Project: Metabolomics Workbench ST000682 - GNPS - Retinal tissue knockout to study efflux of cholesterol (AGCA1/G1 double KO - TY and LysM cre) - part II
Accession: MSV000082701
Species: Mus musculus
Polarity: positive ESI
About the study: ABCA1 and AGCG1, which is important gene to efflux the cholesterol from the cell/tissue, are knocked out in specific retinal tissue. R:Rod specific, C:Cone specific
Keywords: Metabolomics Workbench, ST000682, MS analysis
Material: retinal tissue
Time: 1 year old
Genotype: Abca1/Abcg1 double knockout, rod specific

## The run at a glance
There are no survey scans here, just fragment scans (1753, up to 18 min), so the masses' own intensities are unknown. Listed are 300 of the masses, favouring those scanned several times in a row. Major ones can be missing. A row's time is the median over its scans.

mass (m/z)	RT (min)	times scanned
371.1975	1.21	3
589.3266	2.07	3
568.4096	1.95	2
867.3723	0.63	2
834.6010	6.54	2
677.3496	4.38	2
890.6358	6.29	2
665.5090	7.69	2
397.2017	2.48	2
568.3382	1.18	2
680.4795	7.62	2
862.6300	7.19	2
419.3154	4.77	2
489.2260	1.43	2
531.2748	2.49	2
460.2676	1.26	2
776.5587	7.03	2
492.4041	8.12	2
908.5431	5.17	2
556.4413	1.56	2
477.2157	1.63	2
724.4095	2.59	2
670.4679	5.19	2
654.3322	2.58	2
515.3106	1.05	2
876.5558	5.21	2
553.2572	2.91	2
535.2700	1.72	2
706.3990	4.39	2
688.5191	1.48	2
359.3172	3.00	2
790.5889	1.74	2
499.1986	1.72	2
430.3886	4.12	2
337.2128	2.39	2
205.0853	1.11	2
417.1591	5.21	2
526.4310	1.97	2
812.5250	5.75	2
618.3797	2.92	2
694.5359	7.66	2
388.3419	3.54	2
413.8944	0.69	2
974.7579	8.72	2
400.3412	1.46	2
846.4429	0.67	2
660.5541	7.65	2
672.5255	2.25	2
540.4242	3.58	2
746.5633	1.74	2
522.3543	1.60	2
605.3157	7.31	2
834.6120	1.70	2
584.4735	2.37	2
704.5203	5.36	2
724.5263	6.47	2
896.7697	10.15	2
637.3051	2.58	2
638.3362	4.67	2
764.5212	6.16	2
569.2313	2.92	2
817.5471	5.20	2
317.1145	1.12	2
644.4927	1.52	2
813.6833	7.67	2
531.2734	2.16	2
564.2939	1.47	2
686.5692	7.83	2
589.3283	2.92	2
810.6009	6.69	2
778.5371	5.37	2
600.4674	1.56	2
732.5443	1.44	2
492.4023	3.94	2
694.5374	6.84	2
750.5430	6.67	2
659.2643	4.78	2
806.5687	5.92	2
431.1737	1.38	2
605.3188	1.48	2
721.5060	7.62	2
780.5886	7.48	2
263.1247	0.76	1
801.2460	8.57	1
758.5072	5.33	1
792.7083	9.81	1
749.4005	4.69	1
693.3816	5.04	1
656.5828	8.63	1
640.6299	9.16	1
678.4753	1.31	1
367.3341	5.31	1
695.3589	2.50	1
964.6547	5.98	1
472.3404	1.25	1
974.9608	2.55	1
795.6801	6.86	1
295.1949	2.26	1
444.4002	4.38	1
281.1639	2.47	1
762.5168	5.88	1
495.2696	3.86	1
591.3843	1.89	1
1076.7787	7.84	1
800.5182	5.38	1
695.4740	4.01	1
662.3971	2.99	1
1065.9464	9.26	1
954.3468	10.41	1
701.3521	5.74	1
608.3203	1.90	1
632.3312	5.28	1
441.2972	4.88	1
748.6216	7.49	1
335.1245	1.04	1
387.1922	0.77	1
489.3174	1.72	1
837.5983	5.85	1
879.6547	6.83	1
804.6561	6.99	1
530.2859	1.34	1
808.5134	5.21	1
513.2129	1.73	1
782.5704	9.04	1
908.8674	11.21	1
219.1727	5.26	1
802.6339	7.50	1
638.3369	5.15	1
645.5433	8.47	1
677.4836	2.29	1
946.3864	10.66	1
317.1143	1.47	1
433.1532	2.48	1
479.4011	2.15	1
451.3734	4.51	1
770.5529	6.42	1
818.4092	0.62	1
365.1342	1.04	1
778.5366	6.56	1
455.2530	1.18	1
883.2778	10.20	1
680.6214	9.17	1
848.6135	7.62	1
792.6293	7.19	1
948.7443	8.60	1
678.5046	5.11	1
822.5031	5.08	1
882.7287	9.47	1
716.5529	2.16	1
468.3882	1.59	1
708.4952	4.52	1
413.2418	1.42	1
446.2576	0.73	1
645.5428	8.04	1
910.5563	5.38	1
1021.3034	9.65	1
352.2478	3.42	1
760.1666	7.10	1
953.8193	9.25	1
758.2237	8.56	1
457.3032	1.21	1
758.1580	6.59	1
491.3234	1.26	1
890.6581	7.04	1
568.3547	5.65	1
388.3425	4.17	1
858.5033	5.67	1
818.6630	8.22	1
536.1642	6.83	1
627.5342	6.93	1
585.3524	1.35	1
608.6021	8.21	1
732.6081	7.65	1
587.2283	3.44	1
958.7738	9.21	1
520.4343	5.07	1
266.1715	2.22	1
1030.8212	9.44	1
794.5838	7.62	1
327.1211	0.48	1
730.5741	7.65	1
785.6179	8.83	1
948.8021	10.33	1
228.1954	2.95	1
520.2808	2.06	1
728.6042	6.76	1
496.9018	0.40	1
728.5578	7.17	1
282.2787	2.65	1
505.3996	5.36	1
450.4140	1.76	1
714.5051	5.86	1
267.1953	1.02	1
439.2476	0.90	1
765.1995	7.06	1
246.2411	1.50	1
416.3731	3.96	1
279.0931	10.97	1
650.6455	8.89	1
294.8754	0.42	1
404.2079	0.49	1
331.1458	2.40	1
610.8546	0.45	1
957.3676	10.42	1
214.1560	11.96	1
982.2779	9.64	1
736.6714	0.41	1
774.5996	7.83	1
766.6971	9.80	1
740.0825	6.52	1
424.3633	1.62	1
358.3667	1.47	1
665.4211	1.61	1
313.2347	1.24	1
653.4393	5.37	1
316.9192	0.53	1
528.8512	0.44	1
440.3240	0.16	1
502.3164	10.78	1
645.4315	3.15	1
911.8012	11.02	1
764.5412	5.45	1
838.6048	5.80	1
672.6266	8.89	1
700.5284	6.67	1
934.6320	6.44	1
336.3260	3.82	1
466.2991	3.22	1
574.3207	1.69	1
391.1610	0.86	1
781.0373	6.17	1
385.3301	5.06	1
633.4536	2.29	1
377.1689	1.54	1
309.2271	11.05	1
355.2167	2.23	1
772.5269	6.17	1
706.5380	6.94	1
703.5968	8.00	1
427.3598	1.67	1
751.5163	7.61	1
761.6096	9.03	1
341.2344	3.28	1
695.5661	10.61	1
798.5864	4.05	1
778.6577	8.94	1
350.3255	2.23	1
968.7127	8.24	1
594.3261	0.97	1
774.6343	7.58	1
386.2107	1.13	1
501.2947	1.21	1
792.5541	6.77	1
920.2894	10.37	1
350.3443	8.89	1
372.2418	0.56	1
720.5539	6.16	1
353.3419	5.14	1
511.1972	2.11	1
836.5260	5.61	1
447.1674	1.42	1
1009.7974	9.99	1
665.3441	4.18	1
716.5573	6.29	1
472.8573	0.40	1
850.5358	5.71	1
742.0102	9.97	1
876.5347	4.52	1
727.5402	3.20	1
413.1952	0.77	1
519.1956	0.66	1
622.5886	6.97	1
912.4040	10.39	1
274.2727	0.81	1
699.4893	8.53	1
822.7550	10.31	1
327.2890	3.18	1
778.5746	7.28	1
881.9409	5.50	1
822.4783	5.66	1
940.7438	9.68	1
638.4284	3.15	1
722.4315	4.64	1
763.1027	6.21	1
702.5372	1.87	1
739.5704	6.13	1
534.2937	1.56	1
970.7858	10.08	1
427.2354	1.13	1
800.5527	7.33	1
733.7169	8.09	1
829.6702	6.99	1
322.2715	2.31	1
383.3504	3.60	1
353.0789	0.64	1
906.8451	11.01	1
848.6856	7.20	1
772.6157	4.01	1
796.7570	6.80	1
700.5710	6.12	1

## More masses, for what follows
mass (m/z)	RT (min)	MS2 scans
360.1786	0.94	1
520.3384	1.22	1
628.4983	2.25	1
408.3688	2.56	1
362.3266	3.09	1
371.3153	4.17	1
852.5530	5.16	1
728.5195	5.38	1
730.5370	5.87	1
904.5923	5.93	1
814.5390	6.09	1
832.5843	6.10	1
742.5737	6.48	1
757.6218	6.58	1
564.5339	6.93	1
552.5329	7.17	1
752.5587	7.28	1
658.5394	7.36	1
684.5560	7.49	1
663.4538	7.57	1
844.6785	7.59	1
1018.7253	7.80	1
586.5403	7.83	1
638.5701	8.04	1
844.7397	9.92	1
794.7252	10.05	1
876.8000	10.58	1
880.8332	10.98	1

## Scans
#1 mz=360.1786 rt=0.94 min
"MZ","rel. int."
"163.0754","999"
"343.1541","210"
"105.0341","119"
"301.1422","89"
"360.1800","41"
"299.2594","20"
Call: Tentatively Di(propylene glycol) dibenzoate, CC(COCC(C)OC(=O)c1ccccc1)OC(=O)c1ccccc1 or a related isomer (C20H22O5, [M+NH4]+).
Ranked candidates for C20H22O5 [M+NH4]+: Di(propylene glycol) dibenzoate, CC(COCC(C)OC(=O)c1ccccc1)OC(=O)c1ccccc1: 0.40; 3-(3-benzoyloxypropoxy)propyl benzoate, O=C(OCCCOCCCOC(=O)c1ccccc1)c1ccccc1: 0.08; 2-(2-benzoyloxypropoxy)propyl benzoate, CC(COC(=O)c1ccccc1)OCC(C)OC(=O)c1ccccc1: 0.04; 2-(1-benzoyloxypropan-2-yloxy)propyl benzoate, CC(COC(=O)c1ccccc1)OC(C)COC(=O)c1ccccc1: 0.03; other: 0.45
Annotated peaks: m/z 360.1800 precursor; m/z 343.1541 C20H23O5+; m/z 301.1422 C18H21O4+; m/z 163.0754 C10H11O2+; m/z 105.0341 C7H5O+

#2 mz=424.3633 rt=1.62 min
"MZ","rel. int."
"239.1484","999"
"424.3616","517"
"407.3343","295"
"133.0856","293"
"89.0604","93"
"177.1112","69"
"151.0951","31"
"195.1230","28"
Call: Likely Laureth-5, CCCCCCCCCCCCOCCOCCOCCOCCOCCO or a close isomer (C22H46O6, [M+NH4]+).
Annotated peaks: m/z 424.3616 precursor; m/z 407.3343 C22H47O6+; m/z 239.1484 C10H23O6+

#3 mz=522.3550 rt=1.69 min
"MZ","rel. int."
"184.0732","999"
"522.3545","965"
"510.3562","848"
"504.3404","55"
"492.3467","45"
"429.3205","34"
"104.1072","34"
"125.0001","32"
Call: Lipid: LPC 18:1 (C26H52NO7P, [M+H]+).
Annotated peaks: m/z 522.3545 precursor; m/z 492.3467 C25H51NO6P+; m/z 184.0732 C5H15NO4P+

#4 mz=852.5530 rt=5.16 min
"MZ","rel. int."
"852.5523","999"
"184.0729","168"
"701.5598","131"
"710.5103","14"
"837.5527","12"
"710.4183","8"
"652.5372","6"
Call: phosphatidylcholine; PC 42:11; C50H78NO8P; [M+H]+.
Annotated peaks: m/z 852.5523 precursor; m/z 710.4183 C41H61NO7P+; m/z 184.0729 C5H15NO4P+

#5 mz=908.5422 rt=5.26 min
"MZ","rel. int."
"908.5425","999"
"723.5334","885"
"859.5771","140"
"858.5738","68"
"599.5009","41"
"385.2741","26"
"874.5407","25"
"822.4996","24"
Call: phosphatidylserine; PS 46:12; C52H78NO10P; [M+H]+.
Annotated peaks: m/z 908.5425 precursor; m/z 599.5009 C39H67O4+

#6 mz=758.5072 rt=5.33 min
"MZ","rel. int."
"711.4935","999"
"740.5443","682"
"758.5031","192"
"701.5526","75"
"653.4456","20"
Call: A weak lead: PC O-34:6, C42H74NO7P, [M+Na]+. This ion alone may not settle the call.
Annotated peaks: m/z 758.5031 precursor; m/z 711.4935 C41H71NNaO5P+•

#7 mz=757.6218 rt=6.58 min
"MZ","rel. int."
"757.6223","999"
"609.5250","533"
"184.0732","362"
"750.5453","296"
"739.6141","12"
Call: [M+H]+ of SM 38:2;O2, C43H85N2O6P (rule-based lipid annotation).
Annotated peaks: m/z 757.6223 precursor; m/z 184.0732 C5H15NO4P+

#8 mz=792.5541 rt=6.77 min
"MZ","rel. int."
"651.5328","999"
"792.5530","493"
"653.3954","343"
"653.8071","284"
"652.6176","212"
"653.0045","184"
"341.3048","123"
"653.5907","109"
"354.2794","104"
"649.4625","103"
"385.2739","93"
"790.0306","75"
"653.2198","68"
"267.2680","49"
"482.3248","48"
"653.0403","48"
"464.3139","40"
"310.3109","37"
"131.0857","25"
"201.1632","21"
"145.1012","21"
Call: Level 3: PE 40:6 | C45H78NO8P | [M+H]+.
Annotated peaks: m/z 792.5530 precursor; m/z 649.4625 C38H66O6P+; m/z 385.2739 C25H37O3+; m/z 354.2794 C24H36NO+; m/z 341.3048 C21H41O3+; m/z 267.2680 C18H35O+

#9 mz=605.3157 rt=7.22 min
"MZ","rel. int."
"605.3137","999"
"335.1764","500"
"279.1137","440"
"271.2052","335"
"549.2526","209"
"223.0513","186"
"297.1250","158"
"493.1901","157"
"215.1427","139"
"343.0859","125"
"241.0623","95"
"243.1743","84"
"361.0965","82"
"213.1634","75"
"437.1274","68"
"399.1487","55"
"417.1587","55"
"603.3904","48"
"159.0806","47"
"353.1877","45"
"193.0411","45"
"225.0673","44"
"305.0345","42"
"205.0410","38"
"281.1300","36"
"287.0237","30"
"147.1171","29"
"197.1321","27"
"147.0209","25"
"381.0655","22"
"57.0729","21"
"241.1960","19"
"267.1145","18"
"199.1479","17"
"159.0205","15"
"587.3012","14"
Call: Tentative: Bis (2,4-di-tert-butylphenyl) pentaerythritol diphosphite (C33H50O6P2, [M+H]+), CC(C)(C)c1ccc(OP2OCC3(CO2)COP(Oc2ccc(C(C)(C)C)cc2C(C)(C)C)OC3)c(C(C)(C)C)c1, or a close isomer.
Annotated peaks: m/z 605.3137 precursor; m/z 279.1137 C15H20O3P+; m/z 271.2052 C19H27O+; m/z 243.1743 C17H23O+; m/z 223.0513 C11H12O3P+; m/z 215.1427 C15H19O+; m/z 213.1634 C16H21+; m/z 159.0806 C11H11O+

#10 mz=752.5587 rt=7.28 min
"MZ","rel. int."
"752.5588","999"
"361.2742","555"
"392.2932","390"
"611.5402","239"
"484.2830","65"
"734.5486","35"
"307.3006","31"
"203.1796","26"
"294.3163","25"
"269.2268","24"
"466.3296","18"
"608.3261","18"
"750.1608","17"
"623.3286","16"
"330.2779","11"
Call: [M+H]+ of PE O-38:5, C43H78NO7P.
Annotated peaks: m/z 752.5588 precursor; m/z 734.5486 C43H77NO6P+; m/z 611.5402 C41H71O3+; m/z 484.2830 C25H43NO6P+; m/z 361.2742 C23H37O3+; m/z 307.3006 C21H39O+; m/z 294.3163 C20H40N+; m/z 269.2268 C20H29+; m/z 203.1796 C15H23+

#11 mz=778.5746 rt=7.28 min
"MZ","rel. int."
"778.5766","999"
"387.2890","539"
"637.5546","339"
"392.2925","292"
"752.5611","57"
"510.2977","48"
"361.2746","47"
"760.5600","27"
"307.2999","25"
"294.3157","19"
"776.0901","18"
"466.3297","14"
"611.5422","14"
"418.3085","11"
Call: A weak lead: PE O-40:6, C45H80NO7P, [M+H]+.
Annotated peaks: m/z 778.5766 precursor; m/z 760.5600 C45H79NO6P+; m/z 752.5611 C43H79NO7P+; m/z 637.5546 C43H73O3+; m/z 510.2977 C27H45NO6P+; m/z 387.2890 C25H39O3+; m/z 361.2746 C23H37O3+; m/z 307.2999 C21H39O+

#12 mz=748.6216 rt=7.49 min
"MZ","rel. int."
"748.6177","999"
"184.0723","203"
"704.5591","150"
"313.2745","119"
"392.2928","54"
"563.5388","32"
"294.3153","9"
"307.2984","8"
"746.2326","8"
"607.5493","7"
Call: ether phosphatidylcholine; PC O-34:0; C42H86NO7P; [M+H]+.
Annotated peaks: m/z 748.6177 precursor; m/z 704.5591 C39H79NO7P+; m/z 563.5388 C37H71O3+; m/z 313.2745 C19H37O3+; m/z 307.2984 C21H39O+; m/z 294.3153 C20H40N+; m/z 184.0723 C5H15NO4P+

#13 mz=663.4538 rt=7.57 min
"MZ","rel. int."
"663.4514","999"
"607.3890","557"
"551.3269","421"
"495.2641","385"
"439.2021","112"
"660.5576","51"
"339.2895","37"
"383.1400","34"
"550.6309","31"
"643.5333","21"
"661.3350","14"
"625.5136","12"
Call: [M+H]+, C42H63O4P, c1cc(C(C)(C)C)cc(C(C)(C)C)c1OP(=O)(Oc1ccc(C(C)(C)C)cc1C(C)(C)C)Oc1ccc(C(C)(C)C)cc1C(C)(C)C, Tris(2,4-di-tert-butylphenyl)phosphate [level 2].
Annotated peaks: m/z 663.4514 precursor; m/z 607.3890 C38H56O4P+; m/z 551.3269 C34H48O4P+; m/z 495.2641 C30H40O4P+; m/z 439.2021 C26H32O4P+; m/z 383.1400 C22H24O4P+

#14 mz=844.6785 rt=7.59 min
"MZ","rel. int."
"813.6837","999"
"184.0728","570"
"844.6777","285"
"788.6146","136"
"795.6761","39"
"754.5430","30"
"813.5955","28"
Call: PC 40:1, C48H94NO8P, [M+H]+; phosphatidylcholine by its class-specific fragments. Only the total of carbons and double bonds is known.
Annotated peaks: m/z 844.6777 precursor; m/z 788.6146 C44H87NO8P+; m/z 184.0728 C5H15NO4P+

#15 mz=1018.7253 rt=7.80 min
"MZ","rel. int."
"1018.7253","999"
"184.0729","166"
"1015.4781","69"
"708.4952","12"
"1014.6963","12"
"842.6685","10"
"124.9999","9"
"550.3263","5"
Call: [M+H]+ of PC 54:12, C62H100NO8P.
Annotated peaks: m/z 1018.7253 precursor; m/z 184.0729 C5H15NO4P+; m/z 124.9999 C2H6O4P+

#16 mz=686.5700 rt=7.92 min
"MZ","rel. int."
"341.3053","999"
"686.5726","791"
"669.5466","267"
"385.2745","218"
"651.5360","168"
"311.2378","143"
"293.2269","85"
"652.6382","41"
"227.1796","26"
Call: Fragments are those of a diacylglycerol. Mass fits DG 18:0_22:6, C43H72O5, as [M+NH4]+.
Annotated peaks: m/z 686.5726 precursor; m/z 669.5466 C43H73O5+; m/z 651.5360 C43H71O4+; m/z 385.2745 C25H37O3+; m/z 341.3053 C21H41O3+; m/z 311.2378 C22H31O+; m/z 293.2269 C22H29+

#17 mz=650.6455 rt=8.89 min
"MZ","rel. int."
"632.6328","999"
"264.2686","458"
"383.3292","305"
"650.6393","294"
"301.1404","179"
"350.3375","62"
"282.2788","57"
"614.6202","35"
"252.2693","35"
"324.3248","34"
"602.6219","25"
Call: Cer 18:1;O2/24:0, C42H83NO3, [M+H]+; ceramide by its class-specific fragments.
Annotated peaks: m/z 650.6393 precursor; m/z 632.6328 C42H82NO2+; m/z 282.2788 C18H36NO+; m/z 264.2686 C18H34N+

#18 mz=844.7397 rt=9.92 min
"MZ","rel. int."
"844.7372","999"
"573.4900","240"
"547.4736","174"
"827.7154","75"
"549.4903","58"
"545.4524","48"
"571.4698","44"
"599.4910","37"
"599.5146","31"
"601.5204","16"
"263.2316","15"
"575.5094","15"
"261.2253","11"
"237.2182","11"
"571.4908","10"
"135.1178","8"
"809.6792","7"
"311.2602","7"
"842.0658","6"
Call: Level 3: TG 50:4 | C53H94O6 | [M+NH4]+.
Annotated peaks: m/z 844.7372 precursor; m/z 827.7154 C53H95O6+; m/z 601.5204 C39H69O4+; m/z 599.4910 C38H65NO4+•; m/z 573.4900 C37H65O4+; m/z 571.4908 C34H67O6+; m/z 571.4698 C37H63O4+; m/z 549.4903 C35H65O4+; m/z 547.4736 C35H63O4+

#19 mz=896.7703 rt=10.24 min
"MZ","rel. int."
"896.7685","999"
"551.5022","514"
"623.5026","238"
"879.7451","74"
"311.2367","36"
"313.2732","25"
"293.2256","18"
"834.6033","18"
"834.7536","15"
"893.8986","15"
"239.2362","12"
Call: Lipid: TG 54:6 (C57H98O6, [M+NH4]+).
Annotated peaks: m/z 896.7685 precursor; m/z 879.7451 C57H99O6+; m/z 623.5026 C41H67O4+; m/z 551.5022 C35H67O4+; m/z 313.2732 C19H37O3+; m/z 311.2367 C22H31O+

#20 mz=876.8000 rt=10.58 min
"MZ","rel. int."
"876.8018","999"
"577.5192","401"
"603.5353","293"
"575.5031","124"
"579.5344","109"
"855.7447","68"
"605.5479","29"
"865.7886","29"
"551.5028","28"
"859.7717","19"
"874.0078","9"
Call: triacylglycerol; TG 52:2; C55H102O6; [M+NH4]+.
Annotated peaks: m/z 876.8018 precursor; m/z 859.7717 C55H103O6+; m/z 605.5479 C39H73O4+; m/z 603.5353 C39H71O4+; m/z 579.5344 C37H71O4+; m/z 577.5192 C37H69O4+; m/z 575.5031 C37H67O4+; m/z 551.5028 C35H67O4+

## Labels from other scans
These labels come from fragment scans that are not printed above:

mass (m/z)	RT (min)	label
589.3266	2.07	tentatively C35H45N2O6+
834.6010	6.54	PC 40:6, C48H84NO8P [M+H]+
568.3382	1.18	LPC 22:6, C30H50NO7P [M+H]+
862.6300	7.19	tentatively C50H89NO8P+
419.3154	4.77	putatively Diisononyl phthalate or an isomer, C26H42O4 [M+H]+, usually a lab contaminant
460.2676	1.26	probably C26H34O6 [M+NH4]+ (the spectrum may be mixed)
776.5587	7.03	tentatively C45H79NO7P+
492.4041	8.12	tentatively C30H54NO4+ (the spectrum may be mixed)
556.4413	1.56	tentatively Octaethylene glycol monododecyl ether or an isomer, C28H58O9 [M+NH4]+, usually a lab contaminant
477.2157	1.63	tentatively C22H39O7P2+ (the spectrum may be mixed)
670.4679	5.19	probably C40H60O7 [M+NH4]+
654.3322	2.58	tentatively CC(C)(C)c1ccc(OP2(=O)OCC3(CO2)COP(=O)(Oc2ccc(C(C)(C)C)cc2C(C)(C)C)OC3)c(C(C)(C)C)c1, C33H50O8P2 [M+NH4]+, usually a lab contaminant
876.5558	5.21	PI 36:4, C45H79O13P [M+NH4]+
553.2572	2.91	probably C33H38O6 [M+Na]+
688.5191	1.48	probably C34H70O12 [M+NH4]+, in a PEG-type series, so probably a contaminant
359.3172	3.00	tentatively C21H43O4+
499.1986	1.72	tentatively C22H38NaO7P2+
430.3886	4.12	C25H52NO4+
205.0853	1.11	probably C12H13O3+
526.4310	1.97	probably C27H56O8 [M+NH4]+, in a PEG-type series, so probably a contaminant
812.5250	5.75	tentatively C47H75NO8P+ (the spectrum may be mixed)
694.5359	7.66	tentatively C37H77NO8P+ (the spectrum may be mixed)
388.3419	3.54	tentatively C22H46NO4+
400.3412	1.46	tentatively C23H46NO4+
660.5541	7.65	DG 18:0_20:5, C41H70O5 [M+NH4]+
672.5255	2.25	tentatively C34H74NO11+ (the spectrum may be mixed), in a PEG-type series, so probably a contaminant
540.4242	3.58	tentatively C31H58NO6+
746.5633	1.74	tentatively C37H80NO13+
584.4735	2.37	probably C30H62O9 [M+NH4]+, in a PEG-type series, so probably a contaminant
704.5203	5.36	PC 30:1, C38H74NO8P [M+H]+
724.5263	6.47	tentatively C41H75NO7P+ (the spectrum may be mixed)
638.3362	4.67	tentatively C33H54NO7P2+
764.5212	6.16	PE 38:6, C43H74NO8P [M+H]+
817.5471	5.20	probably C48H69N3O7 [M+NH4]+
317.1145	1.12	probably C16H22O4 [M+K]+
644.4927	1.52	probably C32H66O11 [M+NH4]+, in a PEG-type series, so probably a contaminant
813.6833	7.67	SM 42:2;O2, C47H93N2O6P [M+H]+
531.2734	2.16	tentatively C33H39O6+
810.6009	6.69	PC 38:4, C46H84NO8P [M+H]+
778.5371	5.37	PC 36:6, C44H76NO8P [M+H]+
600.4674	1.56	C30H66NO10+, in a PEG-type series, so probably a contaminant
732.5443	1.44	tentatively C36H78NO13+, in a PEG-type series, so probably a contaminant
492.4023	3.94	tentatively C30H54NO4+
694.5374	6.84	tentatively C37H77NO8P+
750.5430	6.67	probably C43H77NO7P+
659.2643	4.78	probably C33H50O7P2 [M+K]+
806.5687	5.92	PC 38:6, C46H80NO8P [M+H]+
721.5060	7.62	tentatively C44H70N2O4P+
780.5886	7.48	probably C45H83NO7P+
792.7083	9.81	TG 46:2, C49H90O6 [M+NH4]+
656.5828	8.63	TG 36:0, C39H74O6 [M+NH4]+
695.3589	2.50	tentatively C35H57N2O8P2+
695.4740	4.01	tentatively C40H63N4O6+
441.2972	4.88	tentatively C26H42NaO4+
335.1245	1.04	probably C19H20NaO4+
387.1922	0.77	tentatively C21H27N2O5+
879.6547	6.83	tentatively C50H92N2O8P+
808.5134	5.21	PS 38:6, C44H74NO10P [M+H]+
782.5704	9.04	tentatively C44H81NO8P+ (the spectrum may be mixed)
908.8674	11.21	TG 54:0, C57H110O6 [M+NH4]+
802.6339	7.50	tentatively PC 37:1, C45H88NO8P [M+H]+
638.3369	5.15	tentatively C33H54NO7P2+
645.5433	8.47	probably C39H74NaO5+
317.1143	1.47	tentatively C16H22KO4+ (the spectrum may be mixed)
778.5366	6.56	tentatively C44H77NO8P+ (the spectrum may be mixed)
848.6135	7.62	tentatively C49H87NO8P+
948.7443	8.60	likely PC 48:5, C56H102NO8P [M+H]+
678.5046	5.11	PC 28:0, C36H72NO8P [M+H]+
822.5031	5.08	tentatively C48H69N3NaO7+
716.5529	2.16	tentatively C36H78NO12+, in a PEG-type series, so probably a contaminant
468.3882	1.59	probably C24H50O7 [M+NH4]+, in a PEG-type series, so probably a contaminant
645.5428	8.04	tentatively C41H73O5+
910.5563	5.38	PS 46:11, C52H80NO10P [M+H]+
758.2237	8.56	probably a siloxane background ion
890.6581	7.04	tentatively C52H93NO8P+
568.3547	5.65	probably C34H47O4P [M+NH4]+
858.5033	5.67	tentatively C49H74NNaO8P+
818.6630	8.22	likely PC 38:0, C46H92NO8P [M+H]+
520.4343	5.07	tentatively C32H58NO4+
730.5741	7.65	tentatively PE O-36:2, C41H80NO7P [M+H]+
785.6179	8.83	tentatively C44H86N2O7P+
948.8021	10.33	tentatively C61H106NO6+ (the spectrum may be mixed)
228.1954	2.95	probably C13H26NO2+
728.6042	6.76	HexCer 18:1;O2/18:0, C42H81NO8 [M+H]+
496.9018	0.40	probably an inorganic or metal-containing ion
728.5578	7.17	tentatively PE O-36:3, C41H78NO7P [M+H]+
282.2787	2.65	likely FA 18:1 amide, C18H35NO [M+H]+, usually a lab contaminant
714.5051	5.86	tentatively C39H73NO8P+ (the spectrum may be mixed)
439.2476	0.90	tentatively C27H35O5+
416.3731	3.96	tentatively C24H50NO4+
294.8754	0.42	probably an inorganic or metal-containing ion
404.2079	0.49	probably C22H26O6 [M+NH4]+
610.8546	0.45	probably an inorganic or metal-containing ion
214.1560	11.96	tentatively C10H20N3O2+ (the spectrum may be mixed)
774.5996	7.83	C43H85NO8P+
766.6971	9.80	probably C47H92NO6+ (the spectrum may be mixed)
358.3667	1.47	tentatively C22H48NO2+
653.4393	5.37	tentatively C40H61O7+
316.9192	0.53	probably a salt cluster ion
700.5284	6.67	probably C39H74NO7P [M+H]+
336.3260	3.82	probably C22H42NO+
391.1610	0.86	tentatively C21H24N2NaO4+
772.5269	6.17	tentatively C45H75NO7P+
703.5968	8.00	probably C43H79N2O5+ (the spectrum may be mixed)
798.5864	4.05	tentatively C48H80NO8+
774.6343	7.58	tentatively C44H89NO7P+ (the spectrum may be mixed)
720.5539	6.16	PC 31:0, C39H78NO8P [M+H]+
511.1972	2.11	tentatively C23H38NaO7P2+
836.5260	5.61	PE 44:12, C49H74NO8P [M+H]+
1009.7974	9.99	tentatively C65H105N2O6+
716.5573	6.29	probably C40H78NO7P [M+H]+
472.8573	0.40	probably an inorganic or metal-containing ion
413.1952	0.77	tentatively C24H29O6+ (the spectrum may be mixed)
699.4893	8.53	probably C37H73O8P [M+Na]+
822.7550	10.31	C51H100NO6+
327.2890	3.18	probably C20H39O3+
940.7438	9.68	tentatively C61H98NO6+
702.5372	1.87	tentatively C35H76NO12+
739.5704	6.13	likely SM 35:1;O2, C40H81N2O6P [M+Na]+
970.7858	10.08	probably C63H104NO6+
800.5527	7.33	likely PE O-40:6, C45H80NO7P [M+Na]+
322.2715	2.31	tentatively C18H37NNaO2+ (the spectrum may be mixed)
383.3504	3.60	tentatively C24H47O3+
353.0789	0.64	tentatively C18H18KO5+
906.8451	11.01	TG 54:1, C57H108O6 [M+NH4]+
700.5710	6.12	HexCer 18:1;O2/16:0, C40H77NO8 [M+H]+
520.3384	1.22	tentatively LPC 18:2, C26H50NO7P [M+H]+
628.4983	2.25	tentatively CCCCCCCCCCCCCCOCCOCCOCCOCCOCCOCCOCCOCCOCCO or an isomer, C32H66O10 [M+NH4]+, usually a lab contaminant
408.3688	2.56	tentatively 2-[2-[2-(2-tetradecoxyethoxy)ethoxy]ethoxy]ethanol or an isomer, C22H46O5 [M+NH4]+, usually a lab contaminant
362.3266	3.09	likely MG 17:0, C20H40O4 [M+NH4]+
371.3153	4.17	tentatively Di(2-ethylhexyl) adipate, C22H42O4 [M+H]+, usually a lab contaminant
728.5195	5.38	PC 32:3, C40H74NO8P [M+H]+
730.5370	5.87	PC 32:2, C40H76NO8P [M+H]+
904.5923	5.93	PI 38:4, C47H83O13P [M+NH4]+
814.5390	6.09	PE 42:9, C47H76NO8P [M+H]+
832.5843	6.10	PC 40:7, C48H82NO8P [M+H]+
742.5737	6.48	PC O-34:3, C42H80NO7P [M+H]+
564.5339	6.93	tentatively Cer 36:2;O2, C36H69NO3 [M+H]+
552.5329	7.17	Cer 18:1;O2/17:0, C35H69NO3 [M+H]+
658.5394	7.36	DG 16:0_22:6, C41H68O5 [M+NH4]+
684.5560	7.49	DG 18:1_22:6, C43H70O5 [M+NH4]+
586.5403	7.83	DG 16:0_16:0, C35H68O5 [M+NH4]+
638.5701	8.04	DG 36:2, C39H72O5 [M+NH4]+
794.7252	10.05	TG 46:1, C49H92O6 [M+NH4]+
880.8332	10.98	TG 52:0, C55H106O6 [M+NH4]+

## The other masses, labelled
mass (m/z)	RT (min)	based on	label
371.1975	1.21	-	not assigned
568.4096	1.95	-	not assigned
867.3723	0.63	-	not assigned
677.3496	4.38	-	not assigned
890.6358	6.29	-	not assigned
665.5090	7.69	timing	probably [M+Na]+ of the molecule that gives 660.5541 (DG 18:0_20:5)
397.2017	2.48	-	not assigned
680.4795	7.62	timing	probably [M+NH4]+ of the molecule that gives 663.4538 (putatively Tris(2,4-di-tert-butylphenyl)phosphate), usually a lab contaminant
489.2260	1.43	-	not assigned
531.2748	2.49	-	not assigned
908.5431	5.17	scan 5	PS 46:12, C52H78NO10P [M+H]+
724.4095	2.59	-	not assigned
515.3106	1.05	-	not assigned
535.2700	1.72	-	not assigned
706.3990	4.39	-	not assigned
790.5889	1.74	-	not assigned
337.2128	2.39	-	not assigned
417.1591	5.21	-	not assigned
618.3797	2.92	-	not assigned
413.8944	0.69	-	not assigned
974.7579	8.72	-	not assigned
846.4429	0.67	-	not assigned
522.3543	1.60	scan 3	LPC 18:1, C26H52NO7P [M+H]+
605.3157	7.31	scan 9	tentatively Bis (2,4-di-tert-butylphenyl) pentaerythritol diphosphite or an isomer, C33H50O6P2 [M+H]+, usually a lab contaminant
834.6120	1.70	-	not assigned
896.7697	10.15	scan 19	TG 54:6, C57H98O6 [M+NH4]+
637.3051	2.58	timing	probably [M+H]+ of the molecule that gives 654.3322 (C33H50O8P2), usually a lab contaminant
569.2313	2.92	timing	probably [M+K]+ of the molecule that gives 553.2572 (C33H38O6)
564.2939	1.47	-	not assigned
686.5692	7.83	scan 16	DG 18:0_22:6, C43H72O5 [M+NH4]+
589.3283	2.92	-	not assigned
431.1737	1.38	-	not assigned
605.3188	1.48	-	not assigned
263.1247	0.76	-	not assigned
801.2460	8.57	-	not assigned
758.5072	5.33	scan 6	tentatively PC O-34:6, C42H74NO7P [M+Na]+
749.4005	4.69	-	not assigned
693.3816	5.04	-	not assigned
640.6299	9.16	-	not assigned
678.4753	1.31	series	likely a PEG-type polymer or detergent, one of a series with steps of C2H4O
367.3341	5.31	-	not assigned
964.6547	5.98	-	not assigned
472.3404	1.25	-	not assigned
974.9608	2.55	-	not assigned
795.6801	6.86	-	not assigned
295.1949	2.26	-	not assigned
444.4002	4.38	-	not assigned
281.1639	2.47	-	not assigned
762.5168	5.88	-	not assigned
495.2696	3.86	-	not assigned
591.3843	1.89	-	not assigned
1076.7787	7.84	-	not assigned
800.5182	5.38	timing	probably [M+Na]+ of the molecule that gives 778.5371 (PC 36:6)
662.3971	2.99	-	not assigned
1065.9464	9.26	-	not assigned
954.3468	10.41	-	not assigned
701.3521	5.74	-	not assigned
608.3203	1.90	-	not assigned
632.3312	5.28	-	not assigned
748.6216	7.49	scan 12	PC O-34:0, C42H86NO7P [M+H]+
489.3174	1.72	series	likely a PEG-type polymer or detergent, one of a series with steps of C2H4O
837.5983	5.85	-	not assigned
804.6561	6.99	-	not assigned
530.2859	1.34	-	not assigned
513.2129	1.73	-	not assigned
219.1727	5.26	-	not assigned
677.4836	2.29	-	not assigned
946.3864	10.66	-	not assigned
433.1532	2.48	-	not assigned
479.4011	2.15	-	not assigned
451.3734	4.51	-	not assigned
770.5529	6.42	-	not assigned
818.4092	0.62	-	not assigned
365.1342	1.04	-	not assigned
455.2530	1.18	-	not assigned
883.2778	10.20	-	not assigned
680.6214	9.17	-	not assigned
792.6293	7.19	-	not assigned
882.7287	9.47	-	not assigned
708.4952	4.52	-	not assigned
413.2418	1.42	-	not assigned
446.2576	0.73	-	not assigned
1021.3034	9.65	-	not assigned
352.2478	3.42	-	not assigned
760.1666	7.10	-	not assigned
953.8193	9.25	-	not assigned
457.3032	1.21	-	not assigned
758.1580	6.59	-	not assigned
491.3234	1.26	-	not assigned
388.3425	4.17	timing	probably [M+NH4]+ of the molecule that gives 371.3153 (tentatively Di(2-ethylhexyl) adipate), usually a lab contaminant
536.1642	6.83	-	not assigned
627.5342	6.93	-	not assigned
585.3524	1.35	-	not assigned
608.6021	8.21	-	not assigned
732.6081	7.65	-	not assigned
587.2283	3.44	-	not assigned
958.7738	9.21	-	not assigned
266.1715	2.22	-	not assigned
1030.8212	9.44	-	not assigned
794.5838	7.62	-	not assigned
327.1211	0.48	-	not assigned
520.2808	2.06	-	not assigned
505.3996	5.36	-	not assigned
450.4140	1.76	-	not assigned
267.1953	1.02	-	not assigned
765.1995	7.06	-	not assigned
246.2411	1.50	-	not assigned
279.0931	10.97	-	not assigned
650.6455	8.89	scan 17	Cer 18:1;O2/24:0, C42H83NO3 [M+H]+
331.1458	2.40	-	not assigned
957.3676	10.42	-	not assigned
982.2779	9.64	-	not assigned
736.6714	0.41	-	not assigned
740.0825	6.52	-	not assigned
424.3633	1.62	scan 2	likely Laureth-5 or an isomer, C22H46O6 [M+NH4]+, usually a lab contaminant
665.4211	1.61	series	likely a PEG-type polymer or detergent, one of a series with steps of C2H4O
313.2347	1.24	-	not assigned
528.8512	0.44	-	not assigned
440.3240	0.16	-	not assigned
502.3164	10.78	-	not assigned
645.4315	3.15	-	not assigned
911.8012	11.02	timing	probably [M+Na]+ of the molecule that gives 906.8451 (TG 54:1)
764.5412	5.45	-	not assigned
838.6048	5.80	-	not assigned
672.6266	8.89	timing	probably [M+Na]+ of the molecule that gives 650.6455 (Cer 18:1;O2/24:0)
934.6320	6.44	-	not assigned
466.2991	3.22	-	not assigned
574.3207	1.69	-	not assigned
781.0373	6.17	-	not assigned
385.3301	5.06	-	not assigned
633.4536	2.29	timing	probably [M+Na]+ of the molecule that gives 628.4983 (tentatively CCCCCCCCCCCCCCOCCOCCOCCOCCOCCOCCOCCOCCOCCO or an isomer), usually a lab contaminant
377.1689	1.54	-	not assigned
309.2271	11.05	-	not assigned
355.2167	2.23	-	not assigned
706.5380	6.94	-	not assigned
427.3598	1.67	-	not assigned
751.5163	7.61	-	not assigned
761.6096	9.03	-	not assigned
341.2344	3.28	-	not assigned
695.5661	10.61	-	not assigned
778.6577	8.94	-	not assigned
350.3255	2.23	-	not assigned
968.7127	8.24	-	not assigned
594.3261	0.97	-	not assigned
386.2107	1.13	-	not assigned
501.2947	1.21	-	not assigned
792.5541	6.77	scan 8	PE 40:6, C45H78NO8P [M+H]+
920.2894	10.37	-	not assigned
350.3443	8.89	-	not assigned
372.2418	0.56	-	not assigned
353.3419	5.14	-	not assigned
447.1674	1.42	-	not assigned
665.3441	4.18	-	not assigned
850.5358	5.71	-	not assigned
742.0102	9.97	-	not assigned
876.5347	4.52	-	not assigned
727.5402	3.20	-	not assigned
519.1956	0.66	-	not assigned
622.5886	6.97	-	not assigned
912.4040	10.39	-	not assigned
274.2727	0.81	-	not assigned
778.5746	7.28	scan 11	tentatively PE O-40:6, C45H80NO7P [M+H]+
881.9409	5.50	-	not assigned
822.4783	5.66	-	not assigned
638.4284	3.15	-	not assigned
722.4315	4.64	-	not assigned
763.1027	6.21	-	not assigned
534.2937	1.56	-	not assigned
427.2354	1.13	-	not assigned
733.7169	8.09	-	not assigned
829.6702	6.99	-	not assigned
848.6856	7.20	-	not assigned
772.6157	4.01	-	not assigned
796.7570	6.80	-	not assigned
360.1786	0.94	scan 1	tentatively Di(propylene glycol) dibenzoate or an isomer, C20H22O5 [M+NH4]+, usually a lab contaminant
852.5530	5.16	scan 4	PC 42:11, C50H78NO8P [M+H]+
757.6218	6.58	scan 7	SM 38:2;O2, C43H85N2O6P [M+H]+
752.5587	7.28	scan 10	PE O-38:5, C43H78NO7P [M+H]+
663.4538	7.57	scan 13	putatively Tris(2,4-di-tert-butylphenyl)phosphate, C42H63O4P [M+H]+, usually a lab contaminant
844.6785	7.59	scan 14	PC 40:1, C48H94NO8P [M+H]+
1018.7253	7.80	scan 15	PC 54:12, C62H100NO8P [M+H]+
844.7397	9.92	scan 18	TG 50:4, C53H94O6 [M+NH4]+
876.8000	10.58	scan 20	TG 52:2, C55H102O6 [M+NH4]+

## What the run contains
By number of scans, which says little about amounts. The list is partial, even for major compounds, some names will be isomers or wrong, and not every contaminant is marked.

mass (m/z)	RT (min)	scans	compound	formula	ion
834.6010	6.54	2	PC 40:6	C48H84NO8P	[M+H]+
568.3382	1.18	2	LPC 22:6	C30H50NO7P	[M+H]+
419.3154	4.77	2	putatively Diisononyl phthalate or an isomer, usually a lab contaminant	C26H42O4	[M+H]+
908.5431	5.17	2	PS 46:12	C52H78NO10P	[M+H]+
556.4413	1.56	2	tentatively Octaethylene glycol monododecyl ether or an isomer, usually a lab contaminant	C28H58O9	[M+NH4]+
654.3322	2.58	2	tentatively CC(C)(C)c1ccc(OP2(=O)OCC3(CO2)COP(=O)(Oc2ccc(C(C)(C)C)cc2C(C)(C)C)OC3)c(C(C)(C)C)c1, usually a lab contaminant	C33H50O8P2	[M+NH4]+
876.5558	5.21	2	PI 36:4	C45H79O13P	[M+NH4]+
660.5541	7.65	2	DG 18:0_20:5	C41H70O5	[M+NH4]+
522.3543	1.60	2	LPC 18:1	C26H52NO7P	[M+H]+
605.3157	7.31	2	tentatively Bis (2,4-di-tert-butylphenyl) pentaerythritol diphosphite or an isomer, usually a lab contaminant	C33H50O6P2	[M+H]+
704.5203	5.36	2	PC 30:1	C38H74NO8P	[M+H]+
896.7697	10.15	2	TG 54:6	C57H98O6	[M+NH4]+
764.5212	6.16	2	PE 38:6	C43H74NO8P	[M+H]+
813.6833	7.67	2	SM 42:2;O2	C47H93N2O6P	[M+H]+
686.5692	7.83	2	DG 18:0_22:6	C43H72O5	[M+NH4]+
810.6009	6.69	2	PC 38:4	C46H84NO8P	[M+H]+
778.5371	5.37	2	PC 36:6	C44H76NO8P	[M+H]+
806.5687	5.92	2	PC 38:6	C46H80NO8P	[M+H]+
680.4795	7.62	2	putatively Tris(2,4-di-tert-butylphenyl)phosphate, usually a lab contaminant	C42H63O4P	probably [M+NH4]+
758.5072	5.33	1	tentatively PC O-34:6	C42H74NO7P	[M+Na]+
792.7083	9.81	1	TG 46:2	C49H90O6	[M+NH4]+
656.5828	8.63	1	TG 36:0	C39H74O6	[M+NH4]+
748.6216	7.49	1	PC O-34:0	C42H86NO7P	[M+H]+
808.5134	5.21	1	PS 38:6	C44H74NO10P	[M+H]+
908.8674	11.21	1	TG 54:0	C57H110O6	[M+NH4]+
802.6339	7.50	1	tentatively PC 37:1	C45H88NO8P	[M+H]+
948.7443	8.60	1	likely PC 48:5	C56H102NO8P	[M+H]+
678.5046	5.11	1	PC 28:0	C36H72NO8P	[M+H]+
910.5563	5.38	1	PS 46:11	C52H80NO10P	[M+H]+
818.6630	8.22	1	likely PC 38:0	C46H92NO8P	[M+H]+
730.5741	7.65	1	tentatively PE O-36:2	C41H80NO7P	[M+H]+
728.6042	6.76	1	HexCer 18:1;O2/18:0	C42H81NO8	[M+H]+
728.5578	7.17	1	tentatively PE O-36:3	C41H78NO7P	[M+H]+
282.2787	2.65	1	likely FA 18:1 amide, usually a lab contaminant	C18H35NO	[M+H]+
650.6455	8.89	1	Cer 18:1;O2/24:0	C42H83NO3	[M+H]+
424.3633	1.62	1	likely Laureth-5 or an isomer, usually a lab contaminant	C22H46O6	[M+NH4]+
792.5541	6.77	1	PE 40:6	C45H78NO8P	[M+H]+
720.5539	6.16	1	PC 31:0	C39H78NO8P	[M+H]+
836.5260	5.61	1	PE 44:12	C49H74NO8P	[M+H]+
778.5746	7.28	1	tentatively PE O-40:6	C45H80NO7P	[M+H]+
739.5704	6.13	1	likely SM 35:1;O2	C40H81N2O6P	[M+Na]+
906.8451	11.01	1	TG 54:1	C57H108O6	[M+NH4]+
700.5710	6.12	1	HexCer 18:1;O2/16:0	C40H77NO8	[M+H]+
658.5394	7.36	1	DG 16:0_22:6	C41H68O5	[M+NH4]+
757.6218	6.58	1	SM 38:2;O2	C43H85N2O6P	[M+H]+
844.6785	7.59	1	PC 40:1	C48H94NO8P	[M+H]+
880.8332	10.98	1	TG 52:0	C55H106O6	[M+NH4]+
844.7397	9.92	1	TG 50:4	C53H94O6	[M+NH4]+
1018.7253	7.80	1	PC 54:12	C62H100NO8P	[M+H]+
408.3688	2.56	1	tentatively 2-[2-[2-(2-tetradecoxyethoxy)ethoxy]ethoxy]ethanol or an isomer, usually a lab contaminant	C22H46O5	[M+NH4]+
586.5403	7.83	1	DG 16:0_16:0	C35H68O5	[M+NH4]+
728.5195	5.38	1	PC 32:3	C40H74NO8P	[M+H]+
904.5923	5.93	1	PI 38:4	C47H83O13P	[M+NH4]+
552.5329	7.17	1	Cer 18:1;O2/17:0	C35H69NO3	[M+H]+
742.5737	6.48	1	PC O-34:3	C42H80NO7P	[M+H]+
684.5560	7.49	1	DG 18:1_22:6	C43H70O5	[M+NH4]+
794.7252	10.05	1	TG 46:1	C49H92O6	[M+NH4]+
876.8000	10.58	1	TG 52:2	C55H102O6	[M+NH4]+
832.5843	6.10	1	PC 40:7	C48H82NO8P	[M+H]+
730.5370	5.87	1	PC 32:2	C40H76NO8P	[M+H]+
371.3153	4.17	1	tentatively Di(2-ethylhexyl) adipate, usually a lab contaminant	C22H42O4	[M+H]+
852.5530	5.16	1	PC 42:11	C50H78NO8P	[M+H]+
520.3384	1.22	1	tentatively LPC 18:2	C26H50NO7P	[M+H]+
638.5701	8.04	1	DG 36:2	C39H72O5	[M+NH4]+
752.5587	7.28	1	PE O-38:5	C43H78NO7P	[M+H]+
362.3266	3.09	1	likely MG 17:0	C20H40O4	[M+NH4]+
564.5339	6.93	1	tentatively Cer 36:2;O2	C36H69NO3	[M+H]+
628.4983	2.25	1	tentatively CCCCCCCCCCCCCCOCCOCCOCCOCCOCCOCCOCCOCCOCCO or an isomer, usually a lab contaminant	C32H66O10	[M+NH4]+
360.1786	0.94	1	tentatively Di(propylene glycol) dibenzoate or an isomer, usually a lab contaminant	C20H22O5	[M+NH4]+
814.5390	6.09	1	PE 42:9	C47H76NO8P	[M+H]+